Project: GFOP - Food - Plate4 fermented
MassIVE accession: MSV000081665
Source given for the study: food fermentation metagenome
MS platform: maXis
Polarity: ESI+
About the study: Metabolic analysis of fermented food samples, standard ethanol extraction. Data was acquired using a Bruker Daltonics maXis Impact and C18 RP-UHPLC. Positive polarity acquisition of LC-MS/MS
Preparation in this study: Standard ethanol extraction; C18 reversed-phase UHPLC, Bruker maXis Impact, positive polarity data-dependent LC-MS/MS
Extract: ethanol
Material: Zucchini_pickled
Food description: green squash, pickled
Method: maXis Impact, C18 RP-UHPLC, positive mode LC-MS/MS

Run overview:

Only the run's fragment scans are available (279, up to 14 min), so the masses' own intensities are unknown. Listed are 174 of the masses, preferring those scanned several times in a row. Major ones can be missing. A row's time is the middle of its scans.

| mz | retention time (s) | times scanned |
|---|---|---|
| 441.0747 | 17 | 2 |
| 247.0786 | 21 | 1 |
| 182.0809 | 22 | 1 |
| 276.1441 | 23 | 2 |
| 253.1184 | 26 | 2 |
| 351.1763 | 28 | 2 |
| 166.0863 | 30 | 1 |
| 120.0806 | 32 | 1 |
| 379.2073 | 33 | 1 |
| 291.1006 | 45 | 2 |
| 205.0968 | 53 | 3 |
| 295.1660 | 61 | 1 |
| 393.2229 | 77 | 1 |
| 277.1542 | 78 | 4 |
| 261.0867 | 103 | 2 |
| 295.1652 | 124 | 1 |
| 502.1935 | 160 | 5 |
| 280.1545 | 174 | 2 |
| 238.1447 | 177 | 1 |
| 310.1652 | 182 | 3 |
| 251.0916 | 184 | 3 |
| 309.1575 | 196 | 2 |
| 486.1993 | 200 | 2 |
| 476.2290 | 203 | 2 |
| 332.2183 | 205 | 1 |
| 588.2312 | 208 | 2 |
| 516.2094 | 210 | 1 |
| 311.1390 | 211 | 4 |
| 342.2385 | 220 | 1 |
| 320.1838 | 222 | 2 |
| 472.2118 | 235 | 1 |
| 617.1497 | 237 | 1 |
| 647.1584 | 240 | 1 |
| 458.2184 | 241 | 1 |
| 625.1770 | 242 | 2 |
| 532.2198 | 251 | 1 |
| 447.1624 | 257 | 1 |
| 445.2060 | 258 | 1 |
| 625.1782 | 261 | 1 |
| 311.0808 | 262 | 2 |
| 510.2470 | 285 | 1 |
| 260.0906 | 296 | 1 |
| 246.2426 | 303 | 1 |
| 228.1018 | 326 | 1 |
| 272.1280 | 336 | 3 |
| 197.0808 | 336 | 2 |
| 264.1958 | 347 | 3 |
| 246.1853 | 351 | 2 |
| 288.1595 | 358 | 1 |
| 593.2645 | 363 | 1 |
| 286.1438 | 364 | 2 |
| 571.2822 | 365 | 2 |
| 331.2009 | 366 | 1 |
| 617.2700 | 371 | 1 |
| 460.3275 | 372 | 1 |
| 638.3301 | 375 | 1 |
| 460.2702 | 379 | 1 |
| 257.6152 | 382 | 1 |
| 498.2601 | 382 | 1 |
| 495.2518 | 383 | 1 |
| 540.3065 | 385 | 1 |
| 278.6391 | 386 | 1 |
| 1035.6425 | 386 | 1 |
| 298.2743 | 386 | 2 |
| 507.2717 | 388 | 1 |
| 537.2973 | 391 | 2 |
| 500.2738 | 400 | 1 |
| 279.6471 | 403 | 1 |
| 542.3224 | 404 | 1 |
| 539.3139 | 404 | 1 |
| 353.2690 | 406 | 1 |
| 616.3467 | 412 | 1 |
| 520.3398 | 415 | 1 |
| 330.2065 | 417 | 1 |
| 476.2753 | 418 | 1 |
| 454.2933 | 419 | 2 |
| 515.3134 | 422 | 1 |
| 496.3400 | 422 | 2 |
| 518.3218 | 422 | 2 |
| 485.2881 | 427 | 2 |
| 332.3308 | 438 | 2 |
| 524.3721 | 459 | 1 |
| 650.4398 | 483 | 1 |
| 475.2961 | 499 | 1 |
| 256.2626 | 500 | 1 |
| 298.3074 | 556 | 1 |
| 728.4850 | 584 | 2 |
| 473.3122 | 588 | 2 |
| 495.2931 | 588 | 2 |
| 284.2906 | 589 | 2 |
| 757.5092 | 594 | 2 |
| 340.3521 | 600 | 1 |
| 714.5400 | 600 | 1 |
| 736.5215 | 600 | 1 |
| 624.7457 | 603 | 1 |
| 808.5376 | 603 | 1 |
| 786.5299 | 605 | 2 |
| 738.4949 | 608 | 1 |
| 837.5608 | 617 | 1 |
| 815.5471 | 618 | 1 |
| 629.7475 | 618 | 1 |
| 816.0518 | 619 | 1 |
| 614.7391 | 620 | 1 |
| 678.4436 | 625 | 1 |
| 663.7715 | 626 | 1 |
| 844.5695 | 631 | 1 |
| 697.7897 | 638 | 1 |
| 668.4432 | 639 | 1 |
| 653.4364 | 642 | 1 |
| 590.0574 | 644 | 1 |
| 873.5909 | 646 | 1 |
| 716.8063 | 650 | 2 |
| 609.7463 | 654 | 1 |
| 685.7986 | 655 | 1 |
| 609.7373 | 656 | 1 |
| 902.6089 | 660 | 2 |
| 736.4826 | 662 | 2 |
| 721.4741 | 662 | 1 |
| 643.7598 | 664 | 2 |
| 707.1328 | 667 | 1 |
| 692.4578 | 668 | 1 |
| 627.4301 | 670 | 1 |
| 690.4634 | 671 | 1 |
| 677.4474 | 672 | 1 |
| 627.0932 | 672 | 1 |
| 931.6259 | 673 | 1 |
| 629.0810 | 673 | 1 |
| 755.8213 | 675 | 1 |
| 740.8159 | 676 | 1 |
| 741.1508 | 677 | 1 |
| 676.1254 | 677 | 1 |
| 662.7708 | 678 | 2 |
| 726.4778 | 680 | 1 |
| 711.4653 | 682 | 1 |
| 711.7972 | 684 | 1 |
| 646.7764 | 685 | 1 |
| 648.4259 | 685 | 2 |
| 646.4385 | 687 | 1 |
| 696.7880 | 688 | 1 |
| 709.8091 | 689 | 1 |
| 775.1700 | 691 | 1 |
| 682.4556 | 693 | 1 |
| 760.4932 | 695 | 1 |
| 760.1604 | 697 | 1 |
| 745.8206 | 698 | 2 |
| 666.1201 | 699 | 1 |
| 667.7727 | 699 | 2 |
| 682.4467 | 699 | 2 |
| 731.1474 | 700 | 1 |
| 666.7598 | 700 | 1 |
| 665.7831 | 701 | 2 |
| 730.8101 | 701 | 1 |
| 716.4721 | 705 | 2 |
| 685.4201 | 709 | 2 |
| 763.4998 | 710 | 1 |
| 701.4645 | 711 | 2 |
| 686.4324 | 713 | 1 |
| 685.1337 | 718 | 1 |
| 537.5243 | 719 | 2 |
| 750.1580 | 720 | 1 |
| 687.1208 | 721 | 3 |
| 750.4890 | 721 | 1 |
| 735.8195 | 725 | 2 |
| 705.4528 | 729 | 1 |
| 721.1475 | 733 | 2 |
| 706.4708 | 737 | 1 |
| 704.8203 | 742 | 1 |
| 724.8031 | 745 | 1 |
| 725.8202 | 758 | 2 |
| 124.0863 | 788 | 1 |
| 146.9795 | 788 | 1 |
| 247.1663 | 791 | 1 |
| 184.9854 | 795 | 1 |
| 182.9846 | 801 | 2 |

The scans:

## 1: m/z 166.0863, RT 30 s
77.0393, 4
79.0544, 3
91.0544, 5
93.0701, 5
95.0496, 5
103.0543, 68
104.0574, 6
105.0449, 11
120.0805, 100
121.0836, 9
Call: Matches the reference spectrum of Phenylalanine. Formula C9H11NO2, ion [M+H]+, structure c1cccc(CC(N)C(=O)O)c1. Compound class: Carboxylic acids and derivatives.
Assigned peaks:
  79.0544 = C6H7+ (*c1ccccc1)
  91.0544 = C7H7+ benzyl/tropylium
  93.0701 = C7H9+ (*Cc1ccccc1)
  95.0496 = C6H7O+ loss of C3H5NO
  103.0543 = C8H7+ loss of CH5NO2
  120.0805 = C8H10N+ phenylalanine immonium

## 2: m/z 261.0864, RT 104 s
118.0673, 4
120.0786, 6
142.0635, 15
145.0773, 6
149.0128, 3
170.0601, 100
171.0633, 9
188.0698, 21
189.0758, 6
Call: [M+H]+ of C13H12N2O4; best candidate, uncertain: O=C(O)C1Cc2c([nH]c3ccccc23)C(C(=O)O)N1. Confidence 0.59.
Chance of each structure for C13H12N2O4 [M+H]+:
  O=C(O)C1Cc2c([nH]c3ccccc23)C(C(=O)O)N1: 0.59
  other: 0.41
Assigned peaks:
  170.0601 = C11H8NO+ loss of C2H5NO3
  188.0698 = C11H10NO2+ loss of C2H3NO2

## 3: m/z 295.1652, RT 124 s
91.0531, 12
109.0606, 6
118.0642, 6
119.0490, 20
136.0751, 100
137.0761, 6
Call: [M+H]+ of C15H22N2O4: H-Tyr-Leu-OH, CC(C)CC(NC(=O)C(N)Cc1ccc(O)cc1)C(=O)O, or an isomer much like it. Confidence 0.95. Class: Carboxylic acids and derivatives.
Chance of each structure for C15H22N2O4 [M+H]+:
  H-Tyr-Leu-OH, CC(C)CC(NC(=O)C(N)Cc1ccc(O)cc1)C(=O)O: 0.41
  H-Tyr-Ile-OH, CCC(C)C(NC(=O)C(N)Cc1ccc(O)cc1)C(=O)O: 0.09
  other: 0.50
Assigned peaks:
  109.0606 = C2H9N2O3+
  118.0642 = C8H8N+
  119.0490 = C8H7O+
  136.0751 = C8H10NO+

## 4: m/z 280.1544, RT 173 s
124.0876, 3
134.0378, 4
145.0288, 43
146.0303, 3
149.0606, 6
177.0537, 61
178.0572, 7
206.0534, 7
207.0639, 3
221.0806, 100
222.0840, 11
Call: Likely Feruloylcholine, COc1cc(C=CC(=O)OCC[N+](C)(C)C)ccc1O (C15H22NO4, [M]+). Confidence 0.77. Class: Cinnamic acids and derivatives.
Chance of each structure for C15H22NO4 [M]+:
  Feruloylcholine, COc1cc(C=CC(=O)OCC[N+](C)(C)C)ccc1O: 0.77
  COc1ccc(C=CC(=O)OCC[N+](C)(C)C)cc1O: 0.05
  other: 0.18
Assigned peaks:
  145.0288 = C9H5O2+
  177.0537 = C10H9O3+ feruloyl acylium
  221.0806 = C12H13O4+ (*CCOC(=O)C=Cc1ccc(O)c(OC)c1)

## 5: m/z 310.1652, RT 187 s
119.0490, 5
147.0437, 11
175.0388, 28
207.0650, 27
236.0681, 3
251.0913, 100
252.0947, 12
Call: Putatively Sinapine (C16H24NO5, [M]+): COc1cc(C=CC(=O)OCC[N+](C)(C)C)cc(OC)c1O.
Assigned peaks:
  119.0490 = C8H7O+
  147.0437 = C9H7O2+ coumaroyl acylium
  207.0650 = C11H11O4+ (*C(=O)C=Cc1cc(OC)c(O)c(OC)c1)
  251.0913 = C13H15O5+ (*CCOC(=O)C=Cc1cc(OC)c(O)c(OC)c1)

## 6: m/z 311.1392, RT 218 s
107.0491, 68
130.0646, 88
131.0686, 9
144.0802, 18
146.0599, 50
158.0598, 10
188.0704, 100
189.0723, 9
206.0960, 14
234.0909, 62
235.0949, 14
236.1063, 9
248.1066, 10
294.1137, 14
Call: Tentatively O=C(O)C(Cc1c[nH]c2ccccc12)NCc1ccc(O)cc1 or a related isomer (C18H18N2O3, [M+H]+). Confidence 0.51.
Chance of each structure for C18H18N2O3 [M+H]+:
  O=C(O)C(Cc1c[nH]c2ccccc12)NCc1ccc(O)cc1: 0.28
  O=C(O)C(Cc1c[nH]c2ccccc12)NCc1ccccc1O: 0.04
  other: 0.68
Assigned peaks:
  107.0491 = C7H7O+
  130.0646 = C9H8N+
  144.0802 = C10H10N+
  146.0599 = C9H8NO+
  158.0598 = C10H8NO+
  188.0704 = C11H10NO2+
  206.0960 = C15H12N+
  234.0909 = C16H12NO+ loss of C2H7NO2
  236.1063 = C16H14NO+ loss of C2H5NO2
  248.1066 = C17H14NO+ loss of CH5NO2
  294.1137 = C18H16NO3+ loss of NH3

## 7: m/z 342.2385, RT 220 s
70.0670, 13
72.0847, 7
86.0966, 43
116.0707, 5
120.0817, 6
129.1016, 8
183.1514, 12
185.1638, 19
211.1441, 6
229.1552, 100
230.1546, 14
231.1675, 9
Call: Tentative: diprotin A (C17H31N3O4, [M+H]+), O=C(O)C(NC(=O)C1CCCN1C(=O)C(N)C(C)CC)C(C)CC, or a close isomer.
Assigned peaks:
  86.0966 = C5H12N+
  116.0707 = C5H10NO2+
  129.1016 = C6H13N2O+
  211.1441 = C11H19N2O2+
  229.1552 = C11H21N2O3+
  230.1546 = C15H20NO+

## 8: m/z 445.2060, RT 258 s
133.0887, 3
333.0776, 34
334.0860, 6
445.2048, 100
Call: Tentatively 1-Octen-3-yl primeveroside, C=CC(CCCCC)OC1OC(COC2OCC(O)C(O)C2O)C(O)C(O)C1O or a related isomer (C19H34O10, [M+Na]+). Confidence 0.57. Class: Fatty Acyls. This scan alone may not settle the call.
Chance of each structure for C19H34O10 [M+Na]+:
  1-Octen-3-yl primeveroside, C=CC(CCCCC)OC1OC(COC2OCC(O)C(O)C2O)C(O)C(O)C1O: 0.27
  other: 0.73
Assigned peaks:
  333.0776 = C11H18NaO10+
  445.2048 = precursor

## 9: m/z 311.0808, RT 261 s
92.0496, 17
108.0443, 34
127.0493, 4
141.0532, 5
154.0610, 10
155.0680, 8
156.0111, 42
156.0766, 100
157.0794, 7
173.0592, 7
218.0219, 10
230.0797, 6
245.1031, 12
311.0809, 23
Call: Neutral formula C12H14N4O4S ([M+H]+); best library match Sulfadimethoxine, SMILES COc1cc(NS(=O)(=O)c2ccc(N)cc2)nc(OC)n1. Ambiguous: Sulfadoxine (COc1ncnc(NS(=O)(=O)c2ccc(N)cc2)c1OC) fits too. Compound class: Benzenoids > Benzene and substituted derivatives.
Assigned peaks:
  92.0496 = C6H6N+
  108.0443 = C6H6NO+
  127.0493 = C5H7N2O2+
  154.0610 = C6H8N3O2+
  156.0111 = C6H6NO2S+
  156.0766 = C6H10N3O2+
  218.0219 = C6H8N3O4S+ loss of C6H7N
  245.1031 = C12H13N4O2+ loss of H2O2S
  311.0809 = precursor

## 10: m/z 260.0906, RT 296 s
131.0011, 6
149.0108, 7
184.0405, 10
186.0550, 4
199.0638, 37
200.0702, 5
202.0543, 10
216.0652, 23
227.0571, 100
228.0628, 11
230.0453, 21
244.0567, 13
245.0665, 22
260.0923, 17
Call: Putatively Skimmianine (C14H13NO4, [M+H]+): COc1ccc2c(OC)c3ccoc3nc2c1OC.
Assigned peaks:
  216.0652 = C12H10NO3+ loss of C2H4O
  227.0571 = C13H9NO3+•
  230.0453 = C12H8NO4+ loss of C2H6
  245.0665 = C13H11NO4+•
  260.0923 = precursor

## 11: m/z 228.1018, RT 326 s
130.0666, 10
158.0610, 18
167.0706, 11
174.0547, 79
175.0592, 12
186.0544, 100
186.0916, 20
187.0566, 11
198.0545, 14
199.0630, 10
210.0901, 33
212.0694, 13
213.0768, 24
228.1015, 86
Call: Likely 2,2-dimethyl-4aH-pyrano[3,2-c]quinolin-5-one, CC1(C)C=CC2C(=O)N=c3ccccc3=C2O1 (C14H13NO2, [M+H]+). Confidence 0.72. Class: Quinolines and derivatives.
Chance of each structure for C14H13NO2 [M+H]+:
  2,2-dimethyl-4aH-pyrano[3,2-c]quinolin-5-one, CC1(C)C=CC2C(=O)N=c3ccccc3=C2O1: 0.72
  other: 0.28
Assigned peaks:
  174.0547 = C10H8NO2+ loss of C4H6
  186.0544 = C11H8NO2+ loss of C3H6
  186.0916 = C12H12NO+ loss of C2H2O
  198.0545 = C12H8NO2+ loss of C2H6
  199.0630 = C12H9NO2+•
  210.0901 = C14H12NO+ loss of H2O
  212.0694 = C13H10NO2+ loss of CH4
  213.0768 = C13H11NO2+•
  228.1015 = precursor

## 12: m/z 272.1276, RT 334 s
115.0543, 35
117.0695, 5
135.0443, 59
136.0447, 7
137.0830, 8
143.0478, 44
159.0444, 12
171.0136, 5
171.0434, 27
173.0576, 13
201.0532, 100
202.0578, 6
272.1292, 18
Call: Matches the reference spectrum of Piperyline. Formula C16H17NO3, ion [M+H]+, structure c1cc(C=CC=CC(=O)N2CCCC2)cc2c1OCO2. Belongs to Organoheterocyclic compounds / Benzodioxoles.
Assigned peaks:
  115.0543 = C9H7+
  117.0695 = C9H9+
  135.0443 = C8H7O2+
  159.0444 = C10H7O2+
  171.0434 = C11H7O2+
  201.0532 = C12H9O3+ (*C(=O)C=CC=Cc1ccc2c(c1)OCO2)
  272.1292 = precursor

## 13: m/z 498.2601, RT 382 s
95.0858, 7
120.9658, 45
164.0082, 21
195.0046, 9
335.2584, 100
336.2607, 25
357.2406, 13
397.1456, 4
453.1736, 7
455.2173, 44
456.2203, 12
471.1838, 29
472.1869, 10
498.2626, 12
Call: Tentatively the lipid LPE 18:3 (C23H42NO7P, [M+Na]+). Confidence 0.65.
Assigned peaks:
  95.0858 = C7H11+
  164.0082 = C2H8NNaO4P+
  335.2584 = C21H35O3+
  455.2173 = C21H37NaO7P+ loss of C2H5N
  498.2626 = precursor

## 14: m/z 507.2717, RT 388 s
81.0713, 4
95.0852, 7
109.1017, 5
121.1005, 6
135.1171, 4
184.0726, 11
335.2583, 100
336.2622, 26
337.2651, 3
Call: Likely the lipid LPG 18:3 (C24H43O9P, [M+H]+). Confidence 0.74.
Assigned peaks:
  95.0852 = C7H11+
  109.1017 = C8H13+
  121.1005 = C9H13+
  335.2583 = C21H35O3+

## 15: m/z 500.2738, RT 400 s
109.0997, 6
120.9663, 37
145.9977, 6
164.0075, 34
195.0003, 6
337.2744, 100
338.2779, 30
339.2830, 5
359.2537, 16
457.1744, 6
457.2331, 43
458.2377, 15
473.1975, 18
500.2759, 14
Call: Lipid LPE 18:2 (C23H44NO7P, [M+Na]+); chains and positions are not fixed. Confidence 0.92.
Assigned peaks:
  145.9977 = C2H6NNaO3P+
  164.0075 = C2H8NNaO4P+
  337.2744 = C21H37O3+
  359.2537 = C21H36NaO3+
  457.2331 = C21H39NaO7P+ loss of C2H5N
  500.2759 = precursor

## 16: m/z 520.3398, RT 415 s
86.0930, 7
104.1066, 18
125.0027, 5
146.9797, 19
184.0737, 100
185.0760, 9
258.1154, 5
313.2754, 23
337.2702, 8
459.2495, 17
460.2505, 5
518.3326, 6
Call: Tentatively the lipid LPC 18:2 (C26H50NO7P, [M+H]+). Confidence 0.54.
Assigned peaks:
  104.1066 = C5H14NO+
  184.0737 = C5H15NO4P+

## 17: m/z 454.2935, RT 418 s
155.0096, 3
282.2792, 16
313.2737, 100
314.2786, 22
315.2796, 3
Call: lysophosphatidylethanolamine; LPE 16:0; C21H44NO7P; [M+H]+.
Assigned peaks:
  282.2792 = C18H36NO+
  313.2737 = C19H37O3+

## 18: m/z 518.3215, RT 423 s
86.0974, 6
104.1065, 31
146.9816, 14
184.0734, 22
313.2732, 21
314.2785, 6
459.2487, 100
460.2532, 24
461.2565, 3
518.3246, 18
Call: Tentative: LPC 16:0 (C24H50NO7P, [M+Na]+).
Assigned peaks:
  104.1065 = C5H14NO+
  146.9816 = C2H5NaO4P+
  313.2732 = C19H37O3+
  459.2487 = C21H41NaO7P+ loss of C3H9N
  518.3246 = precursor

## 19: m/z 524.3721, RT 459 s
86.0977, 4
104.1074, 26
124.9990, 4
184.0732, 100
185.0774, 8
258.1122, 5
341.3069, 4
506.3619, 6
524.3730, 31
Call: Level 3: LPC 18:0 | C26H54NO7P | [M+H]+.
Assigned peaks:
  104.1074 = C5H14NO+
  124.9990 = C2H6O4P+
  184.0732 = C5H15NO4P+
  506.3619 = C26H53NO6P+ loss of H2O
  524.3730 = precursor

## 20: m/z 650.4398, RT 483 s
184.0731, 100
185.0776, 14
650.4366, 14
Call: Tentatively the lipid PC 25:1;O (C33H64NO9P, [M+H]+). Confidence 0.68.
Assigned peaks:
  184.0731 = C5H15NO4P+
  650.4366 = precursor

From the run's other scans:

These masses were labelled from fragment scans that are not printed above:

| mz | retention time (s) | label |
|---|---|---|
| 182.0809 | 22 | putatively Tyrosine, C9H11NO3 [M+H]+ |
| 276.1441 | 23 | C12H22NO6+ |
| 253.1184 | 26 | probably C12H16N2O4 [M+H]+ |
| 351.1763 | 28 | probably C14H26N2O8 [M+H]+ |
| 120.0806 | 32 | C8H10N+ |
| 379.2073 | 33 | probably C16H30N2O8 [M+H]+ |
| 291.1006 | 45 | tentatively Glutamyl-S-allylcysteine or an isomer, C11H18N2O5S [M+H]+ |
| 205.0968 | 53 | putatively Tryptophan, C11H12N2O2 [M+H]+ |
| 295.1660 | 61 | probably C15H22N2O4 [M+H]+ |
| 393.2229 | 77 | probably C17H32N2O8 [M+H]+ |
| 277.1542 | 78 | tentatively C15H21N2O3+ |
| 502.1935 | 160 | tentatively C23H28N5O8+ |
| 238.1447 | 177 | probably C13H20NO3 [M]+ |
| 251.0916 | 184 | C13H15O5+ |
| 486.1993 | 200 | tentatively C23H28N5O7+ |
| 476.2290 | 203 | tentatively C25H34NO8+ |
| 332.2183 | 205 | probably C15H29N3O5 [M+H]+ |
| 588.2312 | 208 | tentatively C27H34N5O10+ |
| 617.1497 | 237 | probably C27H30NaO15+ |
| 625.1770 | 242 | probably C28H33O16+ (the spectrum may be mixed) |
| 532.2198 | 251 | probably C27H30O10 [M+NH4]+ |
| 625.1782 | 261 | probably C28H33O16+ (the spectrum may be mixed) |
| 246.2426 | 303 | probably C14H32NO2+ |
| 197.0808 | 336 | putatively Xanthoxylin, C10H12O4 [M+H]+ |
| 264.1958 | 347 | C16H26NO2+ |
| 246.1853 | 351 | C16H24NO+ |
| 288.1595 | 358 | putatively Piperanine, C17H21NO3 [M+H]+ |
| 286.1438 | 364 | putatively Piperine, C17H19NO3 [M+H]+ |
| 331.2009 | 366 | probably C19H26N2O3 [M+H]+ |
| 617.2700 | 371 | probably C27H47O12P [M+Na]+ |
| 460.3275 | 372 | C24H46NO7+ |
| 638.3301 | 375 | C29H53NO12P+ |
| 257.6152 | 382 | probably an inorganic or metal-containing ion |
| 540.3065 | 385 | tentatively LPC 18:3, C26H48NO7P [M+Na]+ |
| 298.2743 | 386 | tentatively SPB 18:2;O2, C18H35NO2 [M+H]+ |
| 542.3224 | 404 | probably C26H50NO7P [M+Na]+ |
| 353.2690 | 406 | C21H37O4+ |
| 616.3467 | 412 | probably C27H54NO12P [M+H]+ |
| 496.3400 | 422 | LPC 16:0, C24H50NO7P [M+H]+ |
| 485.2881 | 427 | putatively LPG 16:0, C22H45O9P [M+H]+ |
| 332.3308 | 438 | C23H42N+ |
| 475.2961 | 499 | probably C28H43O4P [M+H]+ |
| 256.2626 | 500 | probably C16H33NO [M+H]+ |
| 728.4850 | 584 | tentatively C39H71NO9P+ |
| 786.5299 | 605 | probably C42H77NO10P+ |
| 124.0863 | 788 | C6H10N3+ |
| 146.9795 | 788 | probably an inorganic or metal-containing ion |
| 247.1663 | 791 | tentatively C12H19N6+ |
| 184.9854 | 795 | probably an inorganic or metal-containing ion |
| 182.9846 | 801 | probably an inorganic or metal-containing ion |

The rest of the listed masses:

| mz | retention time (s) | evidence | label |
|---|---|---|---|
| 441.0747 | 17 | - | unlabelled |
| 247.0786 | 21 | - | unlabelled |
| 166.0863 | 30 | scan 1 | putatively Phenylalanine, C9H11NO2 [M+H]+ |
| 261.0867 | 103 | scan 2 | tentatively O=C(O)C1Cc2c([nH]c3ccccc23)C(C(=O)O)N1, C13H12N2O4 [M+H]+ |
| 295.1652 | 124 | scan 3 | H-Tyr-Leu-OH or an isomer, C15H22N2O4 [M+H]+ |
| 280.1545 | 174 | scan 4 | likely Feruloylcholine, C15H22NO4 [M]+ |
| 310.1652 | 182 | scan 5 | putatively Sinapine, C16H24NO5 [M]+ |
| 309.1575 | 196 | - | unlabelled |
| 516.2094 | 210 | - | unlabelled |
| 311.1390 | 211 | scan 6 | tentatively O=C(O)C(Cc1c[nH]c2ccccc12)NCc1ccc(O)cc1 or an isomer, C18H18N2O3 [M+H]+ |
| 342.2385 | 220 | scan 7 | tentatively diprotin A or an isomer, C17H31N3O4 [M+H]+ |
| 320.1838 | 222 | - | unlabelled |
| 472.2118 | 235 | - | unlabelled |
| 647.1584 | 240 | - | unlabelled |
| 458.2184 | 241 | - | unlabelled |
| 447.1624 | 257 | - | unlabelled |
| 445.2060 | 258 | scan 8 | tentatively 1-Octen-3-yl primeveroside or an isomer, C19H34O10 [M+Na]+ |
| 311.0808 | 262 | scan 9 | putatively Sulfadimethoxine or an isomer, C12H14N4O4S [M+H]+, often an added standard |
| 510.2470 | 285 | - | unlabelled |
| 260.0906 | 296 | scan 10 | putatively Skimmianine, C14H13NO4 [M+H]+ |
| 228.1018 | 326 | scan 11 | likely 2,2-dimethyl-4aH-pyrano[3,2-c]quinolin-5-one, C14H13NO2 [M+H]+ |
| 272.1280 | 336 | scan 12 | putatively Piperyline, C16H17NO3 [M+H]+ |
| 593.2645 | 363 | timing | probably [2M+Na]+ of the molecule that gives 286.1438 (putatively Piperine) |
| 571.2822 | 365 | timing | probably [2M+H]+ of the molecule that gives 286.1438 (putatively Piperine) |
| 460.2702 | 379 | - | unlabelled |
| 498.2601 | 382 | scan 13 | tentatively LPE 18:3, C23H42NO7P [M+Na]+ |
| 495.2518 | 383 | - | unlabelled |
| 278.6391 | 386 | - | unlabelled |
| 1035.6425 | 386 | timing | probably [2M+H]+ of the molecule that gives 540.3065 (tentatively LPC 18:3) |
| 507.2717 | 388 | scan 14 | likely LPG 18:3, C24H43O9P [M+H]+ |
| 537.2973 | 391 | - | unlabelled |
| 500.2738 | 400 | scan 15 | LPE 18:2, C23H44NO7P [M+Na]+ |
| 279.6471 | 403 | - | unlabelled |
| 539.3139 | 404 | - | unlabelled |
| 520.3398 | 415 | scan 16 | tentatively LPC 18:2, C26H50NO7P [M+H]+ |
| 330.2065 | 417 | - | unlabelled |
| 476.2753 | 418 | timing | probably [M+Na]+ of the molecule that gives 454.2933 (LPE 16:0) |
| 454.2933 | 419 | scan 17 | LPE 16:0, C21H44NO7P [M+H]+ |
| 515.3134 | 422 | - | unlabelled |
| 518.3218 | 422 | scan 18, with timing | probably [M+Na]+ of the molecule that gives 496.3400 (LPC 16:0) |
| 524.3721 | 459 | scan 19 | LPC 18:0, C26H54NO7P [M+H]+ |
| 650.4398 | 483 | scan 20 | tentatively PC 25:1;O, C33H64NO9P [M+H]+ |
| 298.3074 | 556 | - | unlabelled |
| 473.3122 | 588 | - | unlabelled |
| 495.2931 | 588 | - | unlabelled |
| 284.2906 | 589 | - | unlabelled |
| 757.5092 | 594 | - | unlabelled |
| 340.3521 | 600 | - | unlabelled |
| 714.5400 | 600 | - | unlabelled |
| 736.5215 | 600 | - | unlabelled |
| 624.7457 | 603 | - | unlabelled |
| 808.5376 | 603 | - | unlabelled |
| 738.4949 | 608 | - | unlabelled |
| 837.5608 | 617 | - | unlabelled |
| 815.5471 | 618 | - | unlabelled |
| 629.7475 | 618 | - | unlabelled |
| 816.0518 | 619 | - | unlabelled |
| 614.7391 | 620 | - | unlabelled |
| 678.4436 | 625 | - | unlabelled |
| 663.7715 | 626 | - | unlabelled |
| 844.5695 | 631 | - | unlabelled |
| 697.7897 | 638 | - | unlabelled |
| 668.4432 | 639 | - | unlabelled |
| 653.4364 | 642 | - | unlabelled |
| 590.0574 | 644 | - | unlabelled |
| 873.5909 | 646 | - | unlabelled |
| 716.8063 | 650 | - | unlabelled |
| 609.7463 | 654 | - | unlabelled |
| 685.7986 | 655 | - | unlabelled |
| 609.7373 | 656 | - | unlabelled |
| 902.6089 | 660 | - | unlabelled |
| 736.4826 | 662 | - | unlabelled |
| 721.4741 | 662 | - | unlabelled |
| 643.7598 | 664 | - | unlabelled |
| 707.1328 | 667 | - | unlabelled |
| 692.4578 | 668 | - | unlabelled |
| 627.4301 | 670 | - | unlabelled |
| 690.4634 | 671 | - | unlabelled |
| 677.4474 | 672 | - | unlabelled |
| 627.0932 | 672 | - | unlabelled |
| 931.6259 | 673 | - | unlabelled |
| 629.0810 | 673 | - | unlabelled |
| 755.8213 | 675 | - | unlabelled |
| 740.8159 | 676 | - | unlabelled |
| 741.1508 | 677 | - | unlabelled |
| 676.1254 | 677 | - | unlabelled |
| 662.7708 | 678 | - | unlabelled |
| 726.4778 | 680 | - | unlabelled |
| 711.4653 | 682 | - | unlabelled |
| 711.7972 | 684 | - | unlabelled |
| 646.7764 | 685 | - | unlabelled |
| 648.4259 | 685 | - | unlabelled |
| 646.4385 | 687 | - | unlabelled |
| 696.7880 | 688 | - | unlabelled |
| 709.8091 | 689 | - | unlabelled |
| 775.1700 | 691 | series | likely a PEG-type polymer or detergent, in a series with steps of C2H4O |
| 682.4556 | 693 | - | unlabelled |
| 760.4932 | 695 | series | likely a PEG-type polymer or detergent, in a series with steps of C2H4O |
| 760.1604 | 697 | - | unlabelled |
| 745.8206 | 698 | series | likely a PEG-type polymer or detergent, in a series with steps of C2H4O |
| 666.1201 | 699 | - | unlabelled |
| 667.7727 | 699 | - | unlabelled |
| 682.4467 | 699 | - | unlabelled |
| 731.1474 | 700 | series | likely a PEG-type polymer or detergent, in a series with steps of C2H4O |
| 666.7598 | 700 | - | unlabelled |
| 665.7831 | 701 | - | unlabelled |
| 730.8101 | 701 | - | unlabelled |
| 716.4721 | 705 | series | likely a PEG-type polymer or detergent, in a series with steps of C2H4O |
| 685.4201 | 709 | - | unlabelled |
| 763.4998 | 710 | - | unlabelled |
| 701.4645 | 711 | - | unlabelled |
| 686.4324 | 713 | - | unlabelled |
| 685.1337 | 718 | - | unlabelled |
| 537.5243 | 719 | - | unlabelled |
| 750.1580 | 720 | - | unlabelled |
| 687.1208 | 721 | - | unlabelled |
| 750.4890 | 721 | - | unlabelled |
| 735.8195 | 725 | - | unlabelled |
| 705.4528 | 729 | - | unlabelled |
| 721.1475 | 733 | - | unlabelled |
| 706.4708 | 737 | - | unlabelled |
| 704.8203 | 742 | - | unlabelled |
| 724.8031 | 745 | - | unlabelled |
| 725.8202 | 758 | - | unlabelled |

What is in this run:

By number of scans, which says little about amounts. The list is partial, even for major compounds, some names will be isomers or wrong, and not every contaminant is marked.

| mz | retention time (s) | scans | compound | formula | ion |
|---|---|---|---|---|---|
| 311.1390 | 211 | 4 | tentatively O=C(O)C(Cc1c[nH]c2ccccc12)NCc1ccc(O)cc1 or an isomer | C18H18N2O3 | [M+H]+ |
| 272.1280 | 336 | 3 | putatively Piperyline | C16H17NO3 | [M+H]+ |
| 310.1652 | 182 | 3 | putatively Sinapine | C16H24NO5 | [M]+ |
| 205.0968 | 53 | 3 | putatively Tryptophan | C11H12N2O2 | [M+H]+ |
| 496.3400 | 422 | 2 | LPC 16:0 | C24H50NO7P | [M+H]+ |
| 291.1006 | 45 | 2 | tentatively Glutamyl-S-allylcysteine or an isomer | C11H18N2O5S | [M+H]+ |
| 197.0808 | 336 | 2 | putatively Xanthoxylin | C10H12O4 | [M+H]+ |
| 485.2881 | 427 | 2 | putatively LPG 16:0 | C22H45O9P | [M+H]+ |
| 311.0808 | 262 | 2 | putatively Sulfadimethoxine or an isomer, often an added standard | C12H14N4O4S | [M+H]+ |
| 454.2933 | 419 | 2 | LPE 16:0 | C21H44NO7P | [M+H]+ |
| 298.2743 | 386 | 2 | tentatively SPB 18:2;O2 | C18H35NO2 | [M+H]+ |
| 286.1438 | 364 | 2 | putatively Piperine | C17H19NO3 | [M+H]+ |
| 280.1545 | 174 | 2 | likely Feruloylcholine | C15H22NO4 | [M]+ |
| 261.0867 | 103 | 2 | tentatively O=C(O)C1Cc2c([nH]c3ccccc23)C(C(=O)O)N1 | C13H12N2O4 | [M+H]+ |
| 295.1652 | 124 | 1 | H-Tyr-Leu-OH or an isomer | C15H22N2O4 | [M+H]+ |
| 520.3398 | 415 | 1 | tentatively LPC 18:2 | C26H50NO7P | [M+H]+ |
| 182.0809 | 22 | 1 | putatively Tyrosine | C9H11NO3 | [M+H]+ |
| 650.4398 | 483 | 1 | tentatively PC 25:1;O | C33H64NO9P | [M+H]+ |
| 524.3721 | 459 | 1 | LPC 18:0 | C26H54NO7P | [M+H]+ |
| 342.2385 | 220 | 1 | tentatively diprotin A or an isomer | C17H31N3O4 | [M+H]+ |
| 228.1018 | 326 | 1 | likely 2,2-dimethyl-4aH-pyrano[3,2-c]quinolin-5-one | C14H13NO2 | [M+H]+ |
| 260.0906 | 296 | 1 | putatively Skimmianine | C14H13NO4 | [M+H]+ |
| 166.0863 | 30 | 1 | putatively Phenylalanine | C9H11NO2 | [M+H]+ |
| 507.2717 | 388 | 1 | likely LPG 18:3 | C24H43O9P | [M+H]+ |
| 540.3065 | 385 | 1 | tentatively LPC 18:3 | C26H48NO7P | [M+Na]+ |
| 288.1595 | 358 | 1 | putatively Piperanine | C17H21NO3 | [M+H]+ |
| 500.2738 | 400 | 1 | LPE 18:2 | C23H44NO7P | [M+Na]+ |
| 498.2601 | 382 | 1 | tentatively LPE 18:3 | C23H42NO7P | [M+Na]+ |
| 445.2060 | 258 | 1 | tentatively 1-Octen-3-yl primeveroside or an isomer | C19H34O10 | [M+Na]+ |